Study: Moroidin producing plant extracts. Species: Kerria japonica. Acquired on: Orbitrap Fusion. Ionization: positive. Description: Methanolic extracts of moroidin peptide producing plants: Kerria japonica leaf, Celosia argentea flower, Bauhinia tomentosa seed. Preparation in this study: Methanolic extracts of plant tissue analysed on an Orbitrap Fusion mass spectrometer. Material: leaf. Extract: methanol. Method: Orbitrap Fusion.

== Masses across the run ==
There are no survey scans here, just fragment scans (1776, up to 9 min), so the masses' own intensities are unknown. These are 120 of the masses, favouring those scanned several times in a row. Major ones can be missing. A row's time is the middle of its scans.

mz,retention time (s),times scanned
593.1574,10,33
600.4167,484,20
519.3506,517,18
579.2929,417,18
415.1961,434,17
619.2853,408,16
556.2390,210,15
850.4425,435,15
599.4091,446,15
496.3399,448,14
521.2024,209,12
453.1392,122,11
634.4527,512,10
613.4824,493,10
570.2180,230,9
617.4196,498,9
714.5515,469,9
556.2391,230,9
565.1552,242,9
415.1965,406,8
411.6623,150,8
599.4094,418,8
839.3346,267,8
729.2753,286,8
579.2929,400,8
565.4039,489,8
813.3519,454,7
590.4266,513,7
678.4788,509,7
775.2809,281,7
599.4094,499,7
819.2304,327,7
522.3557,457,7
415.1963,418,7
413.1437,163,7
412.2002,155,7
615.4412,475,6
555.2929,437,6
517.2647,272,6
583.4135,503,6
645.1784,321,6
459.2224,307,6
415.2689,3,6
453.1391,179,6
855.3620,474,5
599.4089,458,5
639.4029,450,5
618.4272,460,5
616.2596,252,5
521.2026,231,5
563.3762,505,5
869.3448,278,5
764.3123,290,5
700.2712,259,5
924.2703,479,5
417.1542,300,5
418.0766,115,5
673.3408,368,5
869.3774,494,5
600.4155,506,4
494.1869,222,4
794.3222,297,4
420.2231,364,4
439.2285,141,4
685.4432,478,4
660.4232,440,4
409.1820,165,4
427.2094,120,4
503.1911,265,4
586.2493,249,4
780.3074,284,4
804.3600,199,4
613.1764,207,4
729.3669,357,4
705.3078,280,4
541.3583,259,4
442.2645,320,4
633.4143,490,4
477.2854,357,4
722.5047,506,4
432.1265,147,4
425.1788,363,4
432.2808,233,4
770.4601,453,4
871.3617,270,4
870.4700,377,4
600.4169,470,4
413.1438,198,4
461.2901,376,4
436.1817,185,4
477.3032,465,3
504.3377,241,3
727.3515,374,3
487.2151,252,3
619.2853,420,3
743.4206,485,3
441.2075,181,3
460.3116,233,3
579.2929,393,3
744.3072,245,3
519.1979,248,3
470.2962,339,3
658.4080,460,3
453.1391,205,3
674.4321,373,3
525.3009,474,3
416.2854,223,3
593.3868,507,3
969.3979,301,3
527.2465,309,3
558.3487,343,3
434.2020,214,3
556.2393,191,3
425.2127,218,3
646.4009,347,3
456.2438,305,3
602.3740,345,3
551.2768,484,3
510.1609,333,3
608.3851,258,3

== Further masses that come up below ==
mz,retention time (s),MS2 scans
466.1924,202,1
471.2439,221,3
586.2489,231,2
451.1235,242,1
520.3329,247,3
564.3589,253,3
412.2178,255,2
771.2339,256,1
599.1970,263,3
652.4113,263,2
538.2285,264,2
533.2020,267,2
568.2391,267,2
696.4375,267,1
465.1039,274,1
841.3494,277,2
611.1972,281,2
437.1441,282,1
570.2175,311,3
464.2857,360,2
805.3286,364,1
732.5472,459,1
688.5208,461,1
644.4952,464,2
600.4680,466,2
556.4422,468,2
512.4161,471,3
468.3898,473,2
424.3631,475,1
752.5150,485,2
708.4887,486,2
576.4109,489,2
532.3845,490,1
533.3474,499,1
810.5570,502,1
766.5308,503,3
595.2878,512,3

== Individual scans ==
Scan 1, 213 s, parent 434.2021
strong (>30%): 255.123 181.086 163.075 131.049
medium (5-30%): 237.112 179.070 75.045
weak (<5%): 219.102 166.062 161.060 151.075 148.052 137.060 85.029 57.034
[M+NH4]+ of C19H28O10; a weak lead is COc1cc(C=CCO)ccc1OC(CO)COC1OC(CO)C(O)C(O)C1O or something close to it.
Candidates for C19H28O10 [M+NH4]+, with the chance of each:
COc1cc(C=CCO)ccc1OC(CO)COC1OC(CO)C(O)C(O)C1O, p=0.28
COc1cc(C=CCOC(CO)COC2OC(CO)C(O)C(O)C2O)ccc1O, p=0.13
none of these, p=0.59
Peak formulas, by exact mass:
255.123 C13H19O5+
237.112 C13H17O4+
181.086 C10H13O3+
179.070 C10H11O3+
163.075 C10H11O2+
151.075 C9H11O2+
137.060 C8H9O2+
131.049 C9H7O+
85.029 C4H5O2+
75.045 C3H7O2+
57.034 C3H5O+

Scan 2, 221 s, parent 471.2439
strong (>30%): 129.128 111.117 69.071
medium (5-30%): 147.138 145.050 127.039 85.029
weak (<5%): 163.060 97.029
C20H38O12, [M+H]+, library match (level 2). SMILES O(CCC(O)CCC(C)C)C1OC(CO)C(O)C(O)C1OC1OC(CO)C(O)C(O)C1O Stereochemistry is not determined.
Peak formulas, by exact mass:
163.060 C6H11O5+
147.138 C8H19O2+
145.050 C6H9O4+
129.128 C8H17O+
127.039 C6H7O3+
111.117 C8H15+
97.029 C5H5O2+
85.029 C4H5O2+
69.071 C5H9+

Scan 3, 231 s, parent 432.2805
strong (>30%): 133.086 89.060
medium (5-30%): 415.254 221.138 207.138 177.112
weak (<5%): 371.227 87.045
Likely Nonaethylene glycol, OCCOCCOCCOCCOCCOCCOCCOCCOCCO (C18H38O10, [M+NH4]+). Class: Organooxygen compounds.
Candidates for C18H38O10 [M+NH4]+, with the chance of each:
Nonaethylene glycol, OCCOCCOCCOCCOCCOCCOCCOCCOCCO, p=0.88
none of these, p=0.12
Peak formulas, by exact mass:
415.254 C18H39O10+
221.138 C10H21O5+
207.138 C13H19O2+
177.112 C8H17O4+
133.086 C6H13O3+
89.060 C4H9O2+
87.045 C4H7O2+

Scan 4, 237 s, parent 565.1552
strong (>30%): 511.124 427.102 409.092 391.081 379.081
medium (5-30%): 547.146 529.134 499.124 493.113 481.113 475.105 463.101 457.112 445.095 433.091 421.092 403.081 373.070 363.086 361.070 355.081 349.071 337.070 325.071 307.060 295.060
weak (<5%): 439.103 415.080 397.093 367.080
[M+H]+ of Isoschaftoside (C26H28O14); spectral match. O=c1cc(-c2ccc(O)cc2)oc2c(C3OC(CO)C(O)C(O)C3O)c(O)c(C3OCC(O)C(O)C3O)c(O)c12 The spectrum does not separate it from Schaftoside (O=c1cc(-c2ccc(O)cc2)oc2c(C3OCC(O)C(O)C3O)c(O)c(C3OC(CO)C(O)C(O)C3O)c(O)c12).
Peak formulas, by exact mass:
529.134 C26H25O12+
511.124 C26H23O11+
499.124 C25H23O11+
493.113 C26H21O10+
481.113 C25H21O10+
439.103 C23H19O9+
433.091 C24H17O8+
427.102 C22H19O9+
421.092 C23H17O8+
403.081 C23H15O7+
355.081 C19H15O7+
337.070 C19H13O6+
325.071 C18H13O6+
307.060 C18H11O5+
295.060 C17H11O5+

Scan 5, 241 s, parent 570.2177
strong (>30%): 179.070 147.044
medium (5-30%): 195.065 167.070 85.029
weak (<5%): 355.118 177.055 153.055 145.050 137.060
Putatively Prinsepiol-4-O-Beta-D-Glucopyranoside (C26H32O13, [M+NH4]+): COc1cc(C2OCC3(O)C(c4ccc(OC5OC(CO)C(O)C(O)C5O)c(OC)c4)OCC23O)ccc1O A positional isomer or stereoisomer could give the same spectrum. Belongs to Lignans, neolignans and related compounds > Lignan glycosides.
Peak formulas, by exact mass:
195.065 C10H11O4+
179.070 C10H11O3+
177.055 C10H9O3+
167.070 C9H11O3+
153.055 C8H9O3+
147.044 C9H7O2+
145.050 C6H9O4+
137.060 C8H9O2+
85.029 C4H5O2+

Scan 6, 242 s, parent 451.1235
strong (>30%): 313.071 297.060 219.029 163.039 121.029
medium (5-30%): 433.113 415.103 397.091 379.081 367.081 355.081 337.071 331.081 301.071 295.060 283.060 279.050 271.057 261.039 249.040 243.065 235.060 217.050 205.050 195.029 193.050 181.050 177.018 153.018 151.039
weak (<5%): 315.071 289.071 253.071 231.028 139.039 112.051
Tentatively 6C-glucosyl-2-hydroxynaringenin, O=C(CC(=O)c1c(O)cc(O)c(C2OC(CO)C(O)C(O)C2O)c1O)c1ccc(O)cc1 (C21H22O11, [M+H]+).
Candidates for C21H22O11 [M+H]+, with the chance of each:
6C-glucosyl-2-hydroxynaringenin, O=C(CC(=O)c1c(O)cc(O)c(C2OC(CO)C(O)C(O)C2O)c1O)c1ccc(O)cc1, p=0.55
O=C1CC(O)(c2ccc(O)cc2)Oc2c1c(O)cc(O)c2C1OC(CO)C(O)C(O)C1O, p=0.05
none of these, p=0.40
Peak formulas, by exact mass:
433.113 C21H21O10+
415.103 C21H19O9+
379.081 C21H15O7+
367.081 C20H15O7+
355.081 C19H15O7+
337.071 C19H13O6+
331.081 C17H15O7+
313.071 C17H13O6+
301.071 C16H13O6+
297.060 C13H13O8+
289.071 C15H13O6+
283.060 C16H11O5+
279.050 C13H11O7+
261.039 C13H9O6+
253.071 C12H13O6+
249.040 C12H9O6+
243.065 C14H11O4+
235.060 C12H11O5+
219.029 C11H7O5+
217.050 C12H9O4+
205.050 C11H9O4+
195.029 C9H7O5+
193.050 C10H9O4+
181.050 C9H9O4+
177.018 C9H5O4+
163.039 C9H7O3+
153.018 C7H5O4+
151.039 C8H7O3+
139.039 C7H7O3+
121.029 C7H5O2+

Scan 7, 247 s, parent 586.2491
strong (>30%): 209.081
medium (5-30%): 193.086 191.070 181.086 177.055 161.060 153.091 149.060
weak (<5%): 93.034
[M+NH4]+ of C27H36O13; a weak lead is Citrusin B, COc1cc(C(O)C(CO)Oc2c(OC)cc(C=CCO)cc2OC)ccc1OC1OC(CO)C(O)C(O)C1O or something close to it.
Candidates for C27H36O13 [M+NH4]+, with the chance of each:
Citrusin B, COc1cc(C(O)C(CO)Oc2c(OC)cc(C=CCO)cc2OC)ccc1OC1OC(CO)C(O)C(O)C1O, p=0.30
Guaiacylglycerol beta-sinapyl ether 7-O-glucoside, COc1cc(C(OC2OC(CO)C(O)C(O)C2O)C(CO)Oc2c(OC)cc(C=CCO)cc2OC)ccc1O, p=0.11
COc1cc(C(O)C(CO)Oc2c(OC)cc(C=CCOC3OC(CO)C(O)C(O)C3O)cc2OC)ccc1O, p=0.03
none of these, p=0.56
Peak formulas, by exact mass:
209.081 C11H13O4+
193.086 C11H13O3+
191.070 C11H11O3+
181.086 C10H13O3+
177.055 C10H9O3+
161.060 C10H9O2+
153.091 C9H13O2+
149.060 C9H9O2+
93.034 C6H5O+

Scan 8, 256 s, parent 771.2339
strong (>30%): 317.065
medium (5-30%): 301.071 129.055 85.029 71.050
[M+H]+ of C34H42O20; a weak lead is COc1cc(-c2oc3cc(OC4OC(COC5OC(C)C(O)C(O)C5O)C(O)C(O)C4O)cc(O)c3c(=O)c2OC2OC(C)C(O)C(O)C2O)ccc1O or something close to it. Class: Flavonoids.
Peak formulas, by exact mass:
317.065 C16H13O7+
301.071 C16H13O6+
129.055 C6H9O3+
85.029 C4H5O2+
71.050 C4H7O+

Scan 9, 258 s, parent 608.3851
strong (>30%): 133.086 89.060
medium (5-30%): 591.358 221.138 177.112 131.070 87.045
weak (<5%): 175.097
[M+NH4]+ of C26H54O14. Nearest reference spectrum HO-PEG13-OH, OCCOCCOCCOCCOCCOCCOCCOCCOCCOCCOCCOCCOCCO; the fit is partial, so an isomer is as likely.
Peak formulas, by exact mass:
221.138 C10H21O5+
177.112 C8H17O4+
133.086 C6H13O3+
89.060 C4H9O2+
87.045 C4H7O2+

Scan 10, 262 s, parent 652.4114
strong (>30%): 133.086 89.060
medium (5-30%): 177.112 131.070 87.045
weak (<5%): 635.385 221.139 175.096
Level 3: C28H58O15 | [M+NH4]+ | HO-PEG14-OH or isomer | OCCOCCOCCOCCOCCOCCOCCOCCOCCOCCOCCOCCOCCOCCO.
Peak formulas, by exact mass:
635.385 C28H59O15+
221.139 C10H21O5+
177.112 C8H17O4+
175.096 C8H15O4+
133.086 C6H13O3+
131.070 C6H11O3+
89.060 C4H9O2+
87.045 C4H7O2+

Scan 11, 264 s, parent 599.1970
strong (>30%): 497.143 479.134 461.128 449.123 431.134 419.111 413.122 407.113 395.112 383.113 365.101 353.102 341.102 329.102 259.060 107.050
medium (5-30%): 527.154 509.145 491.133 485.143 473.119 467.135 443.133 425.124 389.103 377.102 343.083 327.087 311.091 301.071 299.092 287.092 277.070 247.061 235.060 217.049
Tentatively Phloretin + C-Hex, C-Hex, O=C(CCc1ccc(O)cc1)c1c(O)c(C2OC(CO)C(O)C(O)C2O)c(O)c(C2OC(CO)C(O)C(O)C2O)c1O (C27H34O15, [M+H]+).

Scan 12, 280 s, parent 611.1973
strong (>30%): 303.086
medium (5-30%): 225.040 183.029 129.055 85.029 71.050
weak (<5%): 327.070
[M+H]+ of C28H34O15: Neohesperidin, COc1ccc(C2CC(=O)c3c(O)cc(OC4OC(CO)C(O)C(O)C4OC4OC(C)C(O)C(O)C4O)cc3O2)cc1O, or an isomer much like it. Class: Flavonoids.
Peak formulas, by exact mass:
327.070 C14H15O9+
303.086 C16H15O6+
225.040 C10H9O6+
183.029 C8H7O5+
129.055 C6H9O3+
85.029 C4H5O2+
71.050 C4H7O+

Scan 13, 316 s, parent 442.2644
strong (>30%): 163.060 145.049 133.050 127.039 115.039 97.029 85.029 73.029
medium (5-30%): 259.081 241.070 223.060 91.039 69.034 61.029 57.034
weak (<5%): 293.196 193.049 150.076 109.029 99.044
Putatively 2-octoxy-6-[[(2S,3R,4S,5R)-3,4,5-trihydroxyoxan-2-yl]oxymethyl]oxane-3,4,5-triol (C19H36O10, [M+NH4]+): CCCCCCCCOC1OC(COC2OCC(O)C(O)C2O)C(O)C(O)C1O A positional isomer or stereoisomer could give the same spectrum. Belongs to Lipids and lipid-like molecules > Fatty Acyls.
Peak formulas, by exact mass:
293.196 C14H29O6+
241.070 C11H13O6+
223.060 C11H11O5+
193.049 C10H9O4+
163.060 C6H11O5+
150.076 C5H12NO4+
145.049 C6H9O4+
133.050 C5H9O4+
127.039 C6H7O3+
115.039 C5H7O3+
109.029 C6H5O2+
99.044 C5H7O2+
97.029 C5H5O2+
91.039 C3H7O3+
85.029 C4H5O2+
73.029 C3H5O2+
69.034 C4H5O+
61.029 C2H5O2+
57.034 C3H5O+

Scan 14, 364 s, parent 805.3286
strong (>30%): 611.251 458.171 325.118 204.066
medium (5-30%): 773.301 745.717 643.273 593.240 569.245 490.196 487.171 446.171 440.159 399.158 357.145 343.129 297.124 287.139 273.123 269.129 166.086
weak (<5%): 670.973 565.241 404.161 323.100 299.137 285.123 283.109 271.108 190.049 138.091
[M+H]+ of C41H48N4O13. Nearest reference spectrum Ep-PxB-5, C=CC1=C(C)C(=Cc2[nH]c(C3c4[nH]c(Cc5[nH]c(C=O)c(C)c5CCOC5OC(CO)C(O)C(O)C5O)c(C)c4C(=O)C3C(=O)OC)c(CCC(=O)O)c2C)NC1=O; the fit is partial, so an isomer is as likely.
Peak formulas, by exact mass:
565.241 C27H37N2O11+
490.196 C24H30N2O9+•
487.171 C24H27N2O9+
458.171 C26H24N3O5+
446.171 C25H24N3O5+
404.161 C23H22N3O4+
357.145 C19H21N2O5+
325.118 C18H17N2O4+
297.124 C17H17N2O3+
287.139 C16H19N2O3+
273.123 C15H17N2O3+
271.108 C15H15N2O3+
269.129 C16H17N2O2+
204.066 C11H10NO3+
190.049 C10H8NO3+
166.086 C9H12NO2+
138.091 C8H12NO+

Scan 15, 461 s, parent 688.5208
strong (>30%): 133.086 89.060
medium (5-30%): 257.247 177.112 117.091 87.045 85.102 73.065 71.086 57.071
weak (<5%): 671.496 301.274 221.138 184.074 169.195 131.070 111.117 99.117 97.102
[M+NH4]+ of C34H70O12; a weak lead is CCCCCCCCCCCCOCCOCCOCCOCCOCCOCCOCCOCCOCCOCCOCCO or something close to it.
Peak formulas, by exact mass:
257.247 C16H33O2+
177.112 C8H17O4+
169.195 C12H25+
133.086 C6H13O3+
131.070 C6H11O3+
117.091 C6H13O2+
111.117 C8H15+
99.117 C7H15+
97.102 C7H13+
89.060 C4H9O2+
87.045 C4H7O2+
85.102 C6H13+
73.065 C4H9O+
71.086 C5H11+
57.071 C4H9+

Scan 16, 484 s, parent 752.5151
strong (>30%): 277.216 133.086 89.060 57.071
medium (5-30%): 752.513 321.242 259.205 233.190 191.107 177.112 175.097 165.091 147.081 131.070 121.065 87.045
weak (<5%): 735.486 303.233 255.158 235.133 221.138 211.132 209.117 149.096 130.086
Likely CC(C)(C)CC(C)(C)c1ccc(OCCOCCOCCOCCOCCOCCOCCOCCOCCOCCOCCOCCO)cc1 (C38H70O13, [M+NH4]+). Class: Benzene and substituted derivatives.
Candidates for C38H70O13 [M+NH4]+, with the chance of each:
CC(C)(C)CC(C)(C)c1ccc(OCCOCCOCCOCCOCCOCCOCCOCCOCCOCCOCCOCCO)cc1, p=0.74
CCCCCCCCc1ccc(OCCOCCOCCOCCOCCOCCOCCOCCOCCOCCOCCOCCO)cc1, p=0.04
none of these, p=0.22
Peak formulas, by exact mass:
752.513 precursor
277.216 C18H29O2+
259.205 C18H27O+
233.190 C16H25O+
221.138 C10H21O5+
209.117 C12H17O3+
191.107 C12H15O2+
177.112 C8H17O4+
175.097 C8H15O4+
165.091 C10H13O2+
149.096 C10H13O+
147.081 C10H11O+
133.086 C6H13O3+
131.070 C6H11O3+
121.065 C8H9O+
89.060 C4H9O2+
87.045 C4H7O2+
57.071 C4H9+

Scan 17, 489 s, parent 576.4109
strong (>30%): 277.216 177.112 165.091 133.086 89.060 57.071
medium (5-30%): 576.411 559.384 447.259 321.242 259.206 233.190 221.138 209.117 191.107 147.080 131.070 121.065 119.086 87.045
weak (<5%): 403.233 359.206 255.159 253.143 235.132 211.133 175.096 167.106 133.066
Tentatively Anapoe-X-114, CC(C)(C)CC(C)(C)c1ccc(OCCOCCOCCOCCOCCOCCOCCOCCO)cc1 (C30H54O9, [M+NH4]+).
Candidates for C30H54O9 [M+NH4]+, with the chance of each:
Anapoe-X-114, CC(C)(C)CC(C)(C)c1ccc(OCCOCCOCCOCCOCCOCCOCCOCCO)cc1, p=0.54
CCCCCCCCc1ccc(OCCOCCOCCOCCOCCOCCOCCOCCO)cc1, p=0.11
none of these, p=0.35
Peak formulas, by exact mass:
576.411 precursor
559.384 C30H55O9+
447.259 C22H39O9+
277.216 C18H29O2+
259.206 C18H27O+
235.132 C14H19O3+
233.190 C16H25O+
221.138 C10H21O5+
209.117 C12H17O3+
191.107 C12H15O2+
177.112 C8H17O4+
167.106 C10H15O2+
165.091 C10H13O2+
147.080 C10H11O+
133.086 C6H13O3+
131.070 C6H11O3+
121.065 C8H9O+
119.086 C9H11+
89.060 C4H9O2+
87.045 C4H7O2+
57.071 C4H9+

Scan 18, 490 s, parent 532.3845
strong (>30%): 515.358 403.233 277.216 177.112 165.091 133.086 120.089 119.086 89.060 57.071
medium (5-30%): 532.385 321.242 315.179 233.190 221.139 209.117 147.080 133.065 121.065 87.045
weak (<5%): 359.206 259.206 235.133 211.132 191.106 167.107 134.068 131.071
Likely CC(C)(C)CC(C)(C)c1ccc(OCCOCCOCCOCCOCCOCCOCCO)cc1 (C28H50O8, [M+NH4]+).
Candidates for C28H50O8 [M+NH4]+, with the chance of each:
CC(C)(C)CC(C)(C)c1ccc(OCCOCCOCCOCCOCCOCCOCCO)cc1, p=0.77
none of these, p=0.23
Peak formulas, by exact mass:
532.385 precursor
515.358 C28H51O8+
403.233 C20H35O8+
359.206 C18H31O7+
277.216 C18H29O2+
259.206 C18H27O+
233.190 C16H25O+
211.132 C12H19O3+
209.117 C12H17O3+
191.106 C12H15O2+
165.091 C10H13O2+
147.080 C10H11O+
133.065 C9H9O+
121.065 C8H9O+
119.086 C9H11+
87.045 C4H7O2+
57.071 C4H9+

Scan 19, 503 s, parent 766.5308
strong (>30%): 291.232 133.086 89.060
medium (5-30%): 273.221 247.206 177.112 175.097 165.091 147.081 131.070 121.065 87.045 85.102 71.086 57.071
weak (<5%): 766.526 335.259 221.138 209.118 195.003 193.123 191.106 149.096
[M+NH4]+ of C39H72O13; a weak lead is CCCCCCCCCc1ccc(OCCOCCOCCOCCOCCOCCOCCOCCOCCOCCOCCOCCO)cc1 or something close to it.
Candidates for C39H72O13 [M+NH4]+, with the chance of each:
CCCCCCCCCc1ccc(OCCOCCOCCOCCOCCOCCOCCOCCOCCOCCOCCOCCO)cc1, p=0.33
CCCCCCC(C)(C)c1ccc(OCCOCCOCCOCCOCCOCCOCCOCCOCCOCCOCCOCCO)cc1, p=0.04
none of these, p=0.63
Peak formulas, by exact mass:
766.526 precursor
335.259 C21H35O3+
291.232 C19H31O2+
273.221 C19H29O+
247.206 C17H27O+
221.138 C10H21O5+
191.106 C12H15O2+
177.112 C8H17O4+
175.097 C8H15O4+
165.091 C10H13O2+
147.081 C10H11O+
133.086 C6H13O3+
131.070 C6H11O3+
121.065 C8H9O+
89.060 C4H9O2+
87.045 C4H7O2+
85.102 C6H13+
71.086 C5H11+
57.071 C4H9+

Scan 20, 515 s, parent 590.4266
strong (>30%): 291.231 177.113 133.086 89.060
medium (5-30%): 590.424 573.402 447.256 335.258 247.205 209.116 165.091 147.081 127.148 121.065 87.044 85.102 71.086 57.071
[M+NH4]+ of C31H56O9; a weak lead is CCCCCCCCCc1ccc(OCCOCCOCCOCCOCCOCCOCCOCCO)cc1 or something close to it.
Candidates for C31H56O9 [M+NH4]+, with the chance of each:
CCCCCCCCCc1ccc(OCCOCCOCCOCCOCCOCCOCCOCCO)cc1, p=0.42
CCCCCCC(C)(C)c1ccc(OCCOCCOCCOCCOCCOCCOCCOCCO)cc1, p=0.07
CCC(C)CCC(CC)c1ccc(OCCOCCOCCOCCOCCOCCOCCOCCO)cc1, p=0.03
none of these, p=0.48
Peak formulas, by exact mass:
590.424 precursor
573.402 C31H57O9+
291.231 C19H31O2+
209.116 C12H17O3+
165.091 C10H13O2+
147.081 C10H11O+
127.148 C9H19+
121.065 C8H9O+
87.044 C4H7O2+
85.102 C6H13+
71.086 C5H11+
57.071 C4H9+

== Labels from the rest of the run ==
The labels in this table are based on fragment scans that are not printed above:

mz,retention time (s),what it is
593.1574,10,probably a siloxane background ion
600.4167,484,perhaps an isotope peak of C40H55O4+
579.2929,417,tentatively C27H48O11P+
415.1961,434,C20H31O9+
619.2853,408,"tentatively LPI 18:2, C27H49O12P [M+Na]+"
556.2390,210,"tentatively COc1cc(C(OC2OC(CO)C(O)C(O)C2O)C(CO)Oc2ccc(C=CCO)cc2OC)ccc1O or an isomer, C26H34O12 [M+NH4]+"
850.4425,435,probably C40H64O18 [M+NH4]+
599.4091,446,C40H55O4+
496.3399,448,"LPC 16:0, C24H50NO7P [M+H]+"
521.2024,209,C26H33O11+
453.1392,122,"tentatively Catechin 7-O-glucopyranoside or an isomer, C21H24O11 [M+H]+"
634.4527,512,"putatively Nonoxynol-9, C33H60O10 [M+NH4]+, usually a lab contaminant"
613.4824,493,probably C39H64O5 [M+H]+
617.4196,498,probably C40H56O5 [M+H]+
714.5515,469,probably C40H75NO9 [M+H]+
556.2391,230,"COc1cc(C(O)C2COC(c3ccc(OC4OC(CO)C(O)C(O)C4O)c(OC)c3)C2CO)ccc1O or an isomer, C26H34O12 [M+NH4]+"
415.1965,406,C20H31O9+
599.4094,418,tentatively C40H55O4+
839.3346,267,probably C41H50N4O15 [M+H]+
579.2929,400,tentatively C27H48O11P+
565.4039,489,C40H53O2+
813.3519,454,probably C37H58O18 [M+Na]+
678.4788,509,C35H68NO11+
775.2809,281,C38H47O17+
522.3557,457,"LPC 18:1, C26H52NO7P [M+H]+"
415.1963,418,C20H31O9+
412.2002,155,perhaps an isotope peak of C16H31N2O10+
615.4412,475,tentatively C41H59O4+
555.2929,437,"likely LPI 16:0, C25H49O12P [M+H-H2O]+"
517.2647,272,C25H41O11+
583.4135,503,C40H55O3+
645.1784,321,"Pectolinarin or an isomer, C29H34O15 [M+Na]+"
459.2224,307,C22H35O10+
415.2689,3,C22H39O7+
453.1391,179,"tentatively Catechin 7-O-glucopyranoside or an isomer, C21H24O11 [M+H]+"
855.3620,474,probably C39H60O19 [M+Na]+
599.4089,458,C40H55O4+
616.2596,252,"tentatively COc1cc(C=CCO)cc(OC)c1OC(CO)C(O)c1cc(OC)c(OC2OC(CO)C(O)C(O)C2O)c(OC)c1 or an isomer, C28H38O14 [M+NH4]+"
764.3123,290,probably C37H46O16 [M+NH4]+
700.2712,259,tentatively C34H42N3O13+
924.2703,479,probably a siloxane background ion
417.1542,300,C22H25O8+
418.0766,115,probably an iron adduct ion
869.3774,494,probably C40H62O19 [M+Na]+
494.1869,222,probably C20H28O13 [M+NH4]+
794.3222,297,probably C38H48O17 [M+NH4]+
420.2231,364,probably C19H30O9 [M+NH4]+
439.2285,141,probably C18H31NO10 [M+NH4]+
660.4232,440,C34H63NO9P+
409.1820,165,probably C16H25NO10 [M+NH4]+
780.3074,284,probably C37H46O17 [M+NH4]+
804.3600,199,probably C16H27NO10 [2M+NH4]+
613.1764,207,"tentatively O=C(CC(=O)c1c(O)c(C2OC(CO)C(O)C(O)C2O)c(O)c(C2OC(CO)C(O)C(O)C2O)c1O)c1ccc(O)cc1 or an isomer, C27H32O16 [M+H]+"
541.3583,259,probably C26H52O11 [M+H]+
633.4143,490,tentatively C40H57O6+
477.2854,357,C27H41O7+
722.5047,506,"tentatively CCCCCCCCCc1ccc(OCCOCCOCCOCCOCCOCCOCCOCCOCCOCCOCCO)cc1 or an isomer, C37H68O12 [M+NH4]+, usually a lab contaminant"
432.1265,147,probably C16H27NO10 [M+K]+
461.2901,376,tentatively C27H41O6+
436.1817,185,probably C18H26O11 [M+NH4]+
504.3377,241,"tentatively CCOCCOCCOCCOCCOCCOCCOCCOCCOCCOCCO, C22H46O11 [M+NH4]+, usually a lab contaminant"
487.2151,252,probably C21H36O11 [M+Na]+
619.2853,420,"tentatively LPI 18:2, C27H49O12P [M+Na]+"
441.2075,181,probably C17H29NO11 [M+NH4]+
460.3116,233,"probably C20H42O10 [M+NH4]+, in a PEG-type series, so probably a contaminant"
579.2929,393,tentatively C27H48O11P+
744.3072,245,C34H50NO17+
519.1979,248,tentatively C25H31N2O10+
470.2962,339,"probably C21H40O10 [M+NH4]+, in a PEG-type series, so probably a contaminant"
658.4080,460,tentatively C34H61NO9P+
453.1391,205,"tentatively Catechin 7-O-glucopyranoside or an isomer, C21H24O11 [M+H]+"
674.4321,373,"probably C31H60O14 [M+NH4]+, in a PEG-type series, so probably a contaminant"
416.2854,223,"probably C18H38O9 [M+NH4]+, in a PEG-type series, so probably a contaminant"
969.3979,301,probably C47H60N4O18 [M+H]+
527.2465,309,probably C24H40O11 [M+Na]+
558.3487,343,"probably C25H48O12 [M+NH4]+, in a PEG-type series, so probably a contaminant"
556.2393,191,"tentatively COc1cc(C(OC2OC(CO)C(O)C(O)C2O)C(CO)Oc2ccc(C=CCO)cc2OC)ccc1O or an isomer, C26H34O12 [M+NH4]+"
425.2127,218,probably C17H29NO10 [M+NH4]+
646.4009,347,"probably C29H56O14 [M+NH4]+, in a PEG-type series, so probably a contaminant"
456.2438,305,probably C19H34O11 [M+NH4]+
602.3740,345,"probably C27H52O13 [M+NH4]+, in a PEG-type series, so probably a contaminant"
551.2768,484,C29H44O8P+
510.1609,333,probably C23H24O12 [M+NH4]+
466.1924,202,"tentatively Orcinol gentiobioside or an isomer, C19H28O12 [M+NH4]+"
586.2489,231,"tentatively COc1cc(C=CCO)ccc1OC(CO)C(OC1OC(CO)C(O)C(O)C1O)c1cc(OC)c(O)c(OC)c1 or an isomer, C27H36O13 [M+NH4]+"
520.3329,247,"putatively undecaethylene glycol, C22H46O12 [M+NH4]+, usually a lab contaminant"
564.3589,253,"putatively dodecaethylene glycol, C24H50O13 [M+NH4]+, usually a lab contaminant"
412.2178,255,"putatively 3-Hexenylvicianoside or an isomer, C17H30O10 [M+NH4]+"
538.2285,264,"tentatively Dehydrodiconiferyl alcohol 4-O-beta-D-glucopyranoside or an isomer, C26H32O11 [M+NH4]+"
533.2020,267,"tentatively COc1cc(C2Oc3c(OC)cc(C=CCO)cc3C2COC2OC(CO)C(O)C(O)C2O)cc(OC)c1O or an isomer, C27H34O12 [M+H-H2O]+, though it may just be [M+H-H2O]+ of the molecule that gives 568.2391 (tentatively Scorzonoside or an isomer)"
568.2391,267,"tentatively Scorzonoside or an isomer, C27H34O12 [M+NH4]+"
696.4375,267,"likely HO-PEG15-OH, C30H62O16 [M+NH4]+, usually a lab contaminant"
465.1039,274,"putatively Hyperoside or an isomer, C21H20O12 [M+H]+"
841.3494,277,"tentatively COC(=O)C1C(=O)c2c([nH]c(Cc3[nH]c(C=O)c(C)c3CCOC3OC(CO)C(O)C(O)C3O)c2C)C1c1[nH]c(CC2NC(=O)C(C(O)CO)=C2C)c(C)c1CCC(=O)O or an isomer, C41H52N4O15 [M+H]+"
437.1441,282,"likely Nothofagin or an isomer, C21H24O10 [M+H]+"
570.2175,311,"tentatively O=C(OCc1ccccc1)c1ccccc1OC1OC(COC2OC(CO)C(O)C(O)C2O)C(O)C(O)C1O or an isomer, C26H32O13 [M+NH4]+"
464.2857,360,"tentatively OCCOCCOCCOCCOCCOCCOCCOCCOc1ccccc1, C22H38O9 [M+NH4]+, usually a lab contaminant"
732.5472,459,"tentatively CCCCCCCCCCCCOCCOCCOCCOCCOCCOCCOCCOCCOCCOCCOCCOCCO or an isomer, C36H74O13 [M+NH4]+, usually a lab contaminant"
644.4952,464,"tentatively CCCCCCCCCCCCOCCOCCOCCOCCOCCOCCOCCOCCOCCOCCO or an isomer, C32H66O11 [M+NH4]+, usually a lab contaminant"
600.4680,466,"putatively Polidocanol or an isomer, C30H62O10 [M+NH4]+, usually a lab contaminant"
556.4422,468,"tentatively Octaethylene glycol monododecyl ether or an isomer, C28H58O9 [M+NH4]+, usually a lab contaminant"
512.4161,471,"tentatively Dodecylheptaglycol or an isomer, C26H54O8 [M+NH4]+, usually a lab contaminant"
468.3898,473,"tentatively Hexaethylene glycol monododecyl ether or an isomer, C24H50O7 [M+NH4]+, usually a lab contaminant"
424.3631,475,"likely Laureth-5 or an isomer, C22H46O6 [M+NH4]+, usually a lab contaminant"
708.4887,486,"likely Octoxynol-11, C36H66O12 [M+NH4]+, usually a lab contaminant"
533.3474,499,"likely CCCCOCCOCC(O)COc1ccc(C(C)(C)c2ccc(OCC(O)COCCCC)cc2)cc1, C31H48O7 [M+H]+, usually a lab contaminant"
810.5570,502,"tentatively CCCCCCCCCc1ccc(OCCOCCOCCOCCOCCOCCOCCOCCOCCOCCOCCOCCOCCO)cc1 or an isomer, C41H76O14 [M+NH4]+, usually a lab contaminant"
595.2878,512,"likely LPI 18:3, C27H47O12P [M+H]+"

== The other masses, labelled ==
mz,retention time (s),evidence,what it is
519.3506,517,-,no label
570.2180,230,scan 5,"putatively Prinsepiol-4-O-Beta-D-Glucopyranoside or an isomer, C26H32O13 [M+NH4]+"
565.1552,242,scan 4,"putatively Isoschaftoside or an isomer, C26H28O14 [M+H]+"
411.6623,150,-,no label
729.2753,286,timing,probably [M+H-H2O]+ of the molecule that gives 764.3123 (C37H46O16)
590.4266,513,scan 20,"tentatively CCCCCCCCCc1ccc(OCCOCCOCCOCCOCCOCCOCCOCCO)cc1 or an isomer, C31H56O9 [M+NH4]+, usually a lab contaminant"
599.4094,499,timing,probably [M+H-H2O]+ of the molecule that gives 617.4196 (C40H56O5)
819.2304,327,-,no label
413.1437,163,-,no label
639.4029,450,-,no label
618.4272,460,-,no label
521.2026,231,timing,probably [M+H-H2O]+ of the molecule that gives 556.2391 (C26H34O12)
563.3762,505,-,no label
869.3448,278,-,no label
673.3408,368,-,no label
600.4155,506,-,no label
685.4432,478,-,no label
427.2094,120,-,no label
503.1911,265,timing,probably [M+H-H2O]+ of the molecule that gives 538.2285 (C26H32O11)
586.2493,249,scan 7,"tentatively Citrusin B or an isomer, C27H36O13 [M+NH4]+"
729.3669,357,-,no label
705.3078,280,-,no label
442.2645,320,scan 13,"putatively 2-octoxy-6-[[(2S,3R,4S,5R)-3,4,5-trihydroxyoxan-2-yl]oxymethyl]oxane-3,4,5-triol or an isomer, C19H36O10 [M+NH4]+"
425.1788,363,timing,probably [M+Na]+ of the molecule that gives 420.2231 (C19H30O9)
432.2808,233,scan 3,"likely Nonaethylene glycol, C18H38O10 [M+NH4]+, usually a lab contaminant"
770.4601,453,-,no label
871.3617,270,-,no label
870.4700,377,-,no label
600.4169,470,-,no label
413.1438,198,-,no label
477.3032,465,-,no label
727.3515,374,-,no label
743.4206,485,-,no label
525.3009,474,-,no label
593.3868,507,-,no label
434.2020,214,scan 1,"tentatively COc1cc(C=CCO)ccc1OC(CO)COC1OC(CO)C(O)C(O)C1O or an isomer, C19H28O10 [M+NH4]+"
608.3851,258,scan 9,"tentatively HO-PEG13-OH or an isomer, C26H54O14 [M+NH4]+, usually a lab contaminant"
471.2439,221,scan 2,"putatively CC(C)CCC(O)CCOC1OC(CO)C(O)C(O)C1OC1OC(CO)C(O)C(O)C1O or an isomer, C20H38O12 [M+H]+"
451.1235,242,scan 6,"tentatively 6C-glucosyl-2-hydroxynaringenin, C21H22O11 [M+H]+"
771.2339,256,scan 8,"tentatively COc1cc(-c2oc3cc(OC4OC(COC5OC(C)C(O)C(O)C5O)C(O)C(O)C4O)cc(O)c3c(=O)c2OC2OC(C)C(O)C(O)C2O)ccc1O or an isomer, C34H42O20 [M+H]+"
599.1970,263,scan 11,"tentatively Phloretin + C-Hex, C-Hex, C27H34O15 [M+H]+"
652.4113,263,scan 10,"tentatively HO-PEG14-OH or an isomer, C28H58O15 [M+NH4]+, usually a lab contaminant"
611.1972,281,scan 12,"Neohesperidin or an isomer, C28H34O15 [M+H]+"
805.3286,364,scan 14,"tentatively Ep-PxB-5 or an isomer, C41H48N4O13 [M+H]+"
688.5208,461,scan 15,"tentatively CCCCCCCCCCCCOCCOCCOCCOCCOCCOCCOCCOCCOCCOCCOCCO or an isomer, C34H70O12 [M+NH4]+, usually a lab contaminant"
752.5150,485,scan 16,"likely CC(C)(C)CC(C)(C)c1ccc(OCCOCCOCCOCCOCCOCCOCCOCCOCCOCCOCCOCCO)cc1, C38H70O13 [M+NH4]+, usually a lab contaminant"
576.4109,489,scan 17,"tentatively Anapoe-X-114, C30H54O9 [M+NH4]+, usually a lab contaminant"
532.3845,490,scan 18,"likely CC(C)(C)CC(C)(C)c1ccc(OCCOCCOCCOCCOCCOCCOCCO)cc1, C28H50O8 [M+NH4]+, usually a lab contaminant"
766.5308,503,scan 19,"tentatively CCCCCCCCCc1ccc(OCCOCCOCCOCCOCCOCCOCCOCCOCCOCCOCCOCCO)cc1 or an isomer, C39H72O13 [M+NH4]+, usually a lab contaminant"

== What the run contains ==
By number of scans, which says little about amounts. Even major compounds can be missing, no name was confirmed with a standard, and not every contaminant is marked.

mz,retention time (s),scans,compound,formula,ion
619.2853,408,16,tentatively LPI 18:2,C27H49O12P,[M+Na]+
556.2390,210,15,tentatively COc1cc(C(OC2OC(CO)C(O)C(O)C2O)C(CO)Oc2ccc(C=CCO)cc2OC)ccc1O or an isomer,C26H34O12,[M+NH4]+
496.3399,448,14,LPC 16:0,C24H50NO7P,[M+H]+
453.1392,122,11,tentatively Catechin 7-O-glucopyranoside or an isomer,C21H24O11,[M+H]+
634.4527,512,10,"putatively Nonoxynol-9, usually a lab contaminant",C33H60O10,[M+NH4]+
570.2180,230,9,putatively Prinsepiol-4-O-Beta-D-Glucopyranoside or an isomer,C26H32O13,[M+NH4]+
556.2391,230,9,COc1cc(C(O)C2COC(c3ccc(OC4OC(CO)C(O)C(O)C4O)c(OC)c3)C2CO)ccc1O or an isomer,C26H34O12,[M+NH4]+
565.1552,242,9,putatively Isoschaftoside or an isomer,C26H28O14,[M+H]+
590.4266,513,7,"tentatively CCCCCCCCCc1ccc(OCCOCCOCCOCCOCCOCCOCCOCCO)cc1 or an isomer, usually a lab contaminant",C31H56O9,[M+NH4]+
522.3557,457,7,LPC 18:1,C26H52NO7P,[M+H]+
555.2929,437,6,likely LPI 16:0,C25H49O12P,[M+H-H2O]+
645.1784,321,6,Pectolinarin or an isomer,C29H34O15,[M+Na]+
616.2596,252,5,tentatively COc1cc(C=CCO)cc(OC)c1OC(CO)C(O)c1cc(OC)c(OC2OC(CO)C(O)C(O)C2O)c(OC)c1 or an isomer,C28H38O14,[M+NH4]+
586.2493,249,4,tentatively Citrusin B or an isomer,C27H36O13,[M+NH4]+
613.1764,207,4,tentatively O=C(CC(=O)c1c(O)c(C2OC(CO)C(O)C(O)C2O)c(O)c(C2OC(CO)C(O)C(O)C2O)c1O)c1ccc(O)cc1 or an isomer,C27H32O16,[M+H]+
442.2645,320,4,"putatively 2-octoxy-6-[[(2S,3R,4S,5R)-3,4,5-trihydroxyoxan-2-yl]oxymethyl]oxane-3,4,5-triol or an isomer",C19H36O10,[M+NH4]+
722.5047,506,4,"tentatively CCCCCCCCCc1ccc(OCCOCCOCCOCCOCCOCCOCCOCCOCCOCCOCCO)cc1 or an isomer, usually a lab contaminant",C37H68O12,[M+NH4]+
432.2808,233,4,"likely Nonaethylene glycol, usually a lab contaminant",C18H38O10,[M+NH4]+
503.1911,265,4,tentatively Dehydrodiconiferyl alcohol 4-O-beta-D-glucopyranoside or an isomer,C26H32O11,probably [M+H-H2O]+
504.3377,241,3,"tentatively CCOCCOCCOCCOCCOCCOCCOCCOCCOCCOCCO, usually a lab contaminant",C22H46O11,[M+NH4]+
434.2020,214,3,tentatively COc1cc(C=CCO)ccc1OC(CO)COC1OC(CO)C(O)C(O)C1O or an isomer,C19H28O10,[M+NH4]+
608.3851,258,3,"tentatively HO-PEG13-OH or an isomer, usually a lab contaminant",C26H54O14,[M+NH4]+
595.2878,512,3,likely LPI 18:3,C27H47O12P,[M+H]+
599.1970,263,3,"tentatively Phloretin + C-Hex, C-Hex",C27H34O15,[M+H]+
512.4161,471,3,"tentatively Dodecylheptaglycol or an isomer, usually a lab contaminant",C26H54O8,[M+NH4]+
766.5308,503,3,"tentatively CCCCCCCCCc1ccc(OCCOCCOCCOCCOCCOCCOCCOCCOCCOCCOCCOCCO)cc1 or an isomer, usually a lab contaminant",C39H72O13,[M+NH4]+
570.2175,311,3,tentatively O=C(OCc1ccccc1)c1ccccc1OC1OC(COC2OC(CO)C(O)C(O)C2O)C(O)C(O)C1O or an isomer,C26H32O13,[M+NH4]+
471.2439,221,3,putatively CC(C)CCC(O)CCOC1OC(CO)C(O)C(O)C1OC1OC(CO)C(O)C(O)C1O or an isomer,C20H38O12,[M+H]+
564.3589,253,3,"putatively dodecaethylene glycol, usually a lab contaminant",C24H50O13,[M+NH4]+
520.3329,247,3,"putatively undecaethylene glycol, usually a lab contaminant",C22H46O12,[M+NH4]+
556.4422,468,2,"tentatively Octaethylene glycol monododecyl ether or an isomer, usually a lab contaminant",C28H58O9,[M+NH4]+
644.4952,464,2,"tentatively CCCCCCCCCCCCOCCOCCOCCOCCOCCOCCOCCOCCOCCOCCO or an isomer, usually a lab contaminant",C32H66O11,[M+NH4]+
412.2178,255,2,putatively 3-Hexenylvicianoside or an isomer,C17H30O10,[M+NH4]+
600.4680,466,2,"putatively Polidocanol or an isomer, usually a lab contaminant",C30H62O10,[M+NH4]+
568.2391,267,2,tentatively Scorzonoside or an isomer,C27H34O12,[M+NH4]+
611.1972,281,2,Neohesperidin or an isomer,C28H34O15,[M+H]+
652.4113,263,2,"tentatively HO-PEG14-OH or an isomer, usually a lab contaminant",C28H58O15,[M+NH4]+
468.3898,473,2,"tentatively Hexaethylene glycol monododecyl ether or an isomer, usually a lab contaminant",C24H50O7,[M+NH4]+
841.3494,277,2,tentatively COC(=O)C1C(=O)c2c([nH]c(Cc3[nH]c(C=O)c(C)c3CCOC3OC(CO)C(O)C(O)C3O)c2C)C1c1[nH]c(CC2NC(=O)C(C(O)CO)=C2C)c(C)c1CCC(=O)O or an isomer,C41H52N4O15,[M+H]+
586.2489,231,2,tentatively COc1cc(C=CCO)ccc1OC(CO)C(OC1OC(CO)C(O)C(O)C1O)c1cc(OC)c(O)c(OC)c1 or an isomer,C27H36O13,[M+NH4]+
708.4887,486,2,"likely Octoxynol-11, usually a lab contaminant",C36H66O12,[M+NH4]+
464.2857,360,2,"tentatively OCCOCCOCCOCCOCCOCCOCCOCCOc1ccccc1, usually a lab contaminant",C22H38O9,[M+NH4]+
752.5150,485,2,"likely CC(C)(C)CC(C)(C)c1ccc(OCCOCCOCCOCCOCCOCCOCCOCCOCCOCCOCCOCCO)cc1, usually a lab contaminant",C38H70O13,[M+NH4]+
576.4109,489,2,"tentatively Anapoe-X-114, usually a lab contaminant",C30H54O9,[M+NH4]+
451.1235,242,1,tentatively 6C-glucosyl-2-hydroxynaringenin,C21H22O11,[M+H]+
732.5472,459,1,"tentatively CCCCCCCCCCCCOCCOCCOCCOCCOCCOCCOCCOCCOCCOCCOCCOCCO or an isomer, usually a lab contaminant",C36H74O13,[M+NH4]+
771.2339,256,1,tentatively COc1cc(-c2oc3cc(OC4OC(COC5OC(C)C(O)C(O)C5O)C(O)C(O)C4O)cc(O)c3c(=O)c2OC2OC(C)C(O)C(O)C2O)ccc1O or an isomer,C34H42O20,[M+H]+
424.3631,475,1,"likely Laureth-5 or an isomer, usually a lab contaminant",C22H46O6,[M+NH4]+
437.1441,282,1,likely Nothofagin or an isomer,C21H24O10,[M+H]+
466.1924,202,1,tentatively Orcinol gentiobioside or an isomer,C19H28O12,[M+NH4]+
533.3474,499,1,"likely CCCCOCCOCC(O)COc1ccc(C(C)(C)c2ccc(OCC(O)COCCCC)cc2)cc1, usually a lab contaminant",C31H48O7,[M+H]+
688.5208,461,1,"tentatively CCCCCCCCCCCCOCCOCCOCCOCCOCCOCCOCCOCCOCCOCCOCCO or an isomer, usually a lab contaminant",C34H70O12,[M+NH4]+
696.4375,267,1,"likely HO-PEG15-OH, usually a lab contaminant",C30H62O16,[M+NH4]+
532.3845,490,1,"likely CC(C)(C)CC(C)(C)c1ccc(OCCOCCOCCOCCOCCOCCOCCO)cc1, usually a lab contaminant",C28H50O8,[M+NH4]+
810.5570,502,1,"tentatively CCCCCCCCCc1ccc(OCCOCCOCCOCCOCCOCCOCCOCCOCCOCCOCCOCCOCCO)cc1 or an isomer, usually a lab contaminant",C41H76O14,[M+NH4]+
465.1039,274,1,putatively Hyperoside or an isomer,C21H20O12,[M+H]+
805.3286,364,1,tentatively Ep-PxB-5 or an isomer,C41H48N4O13,[M+H]+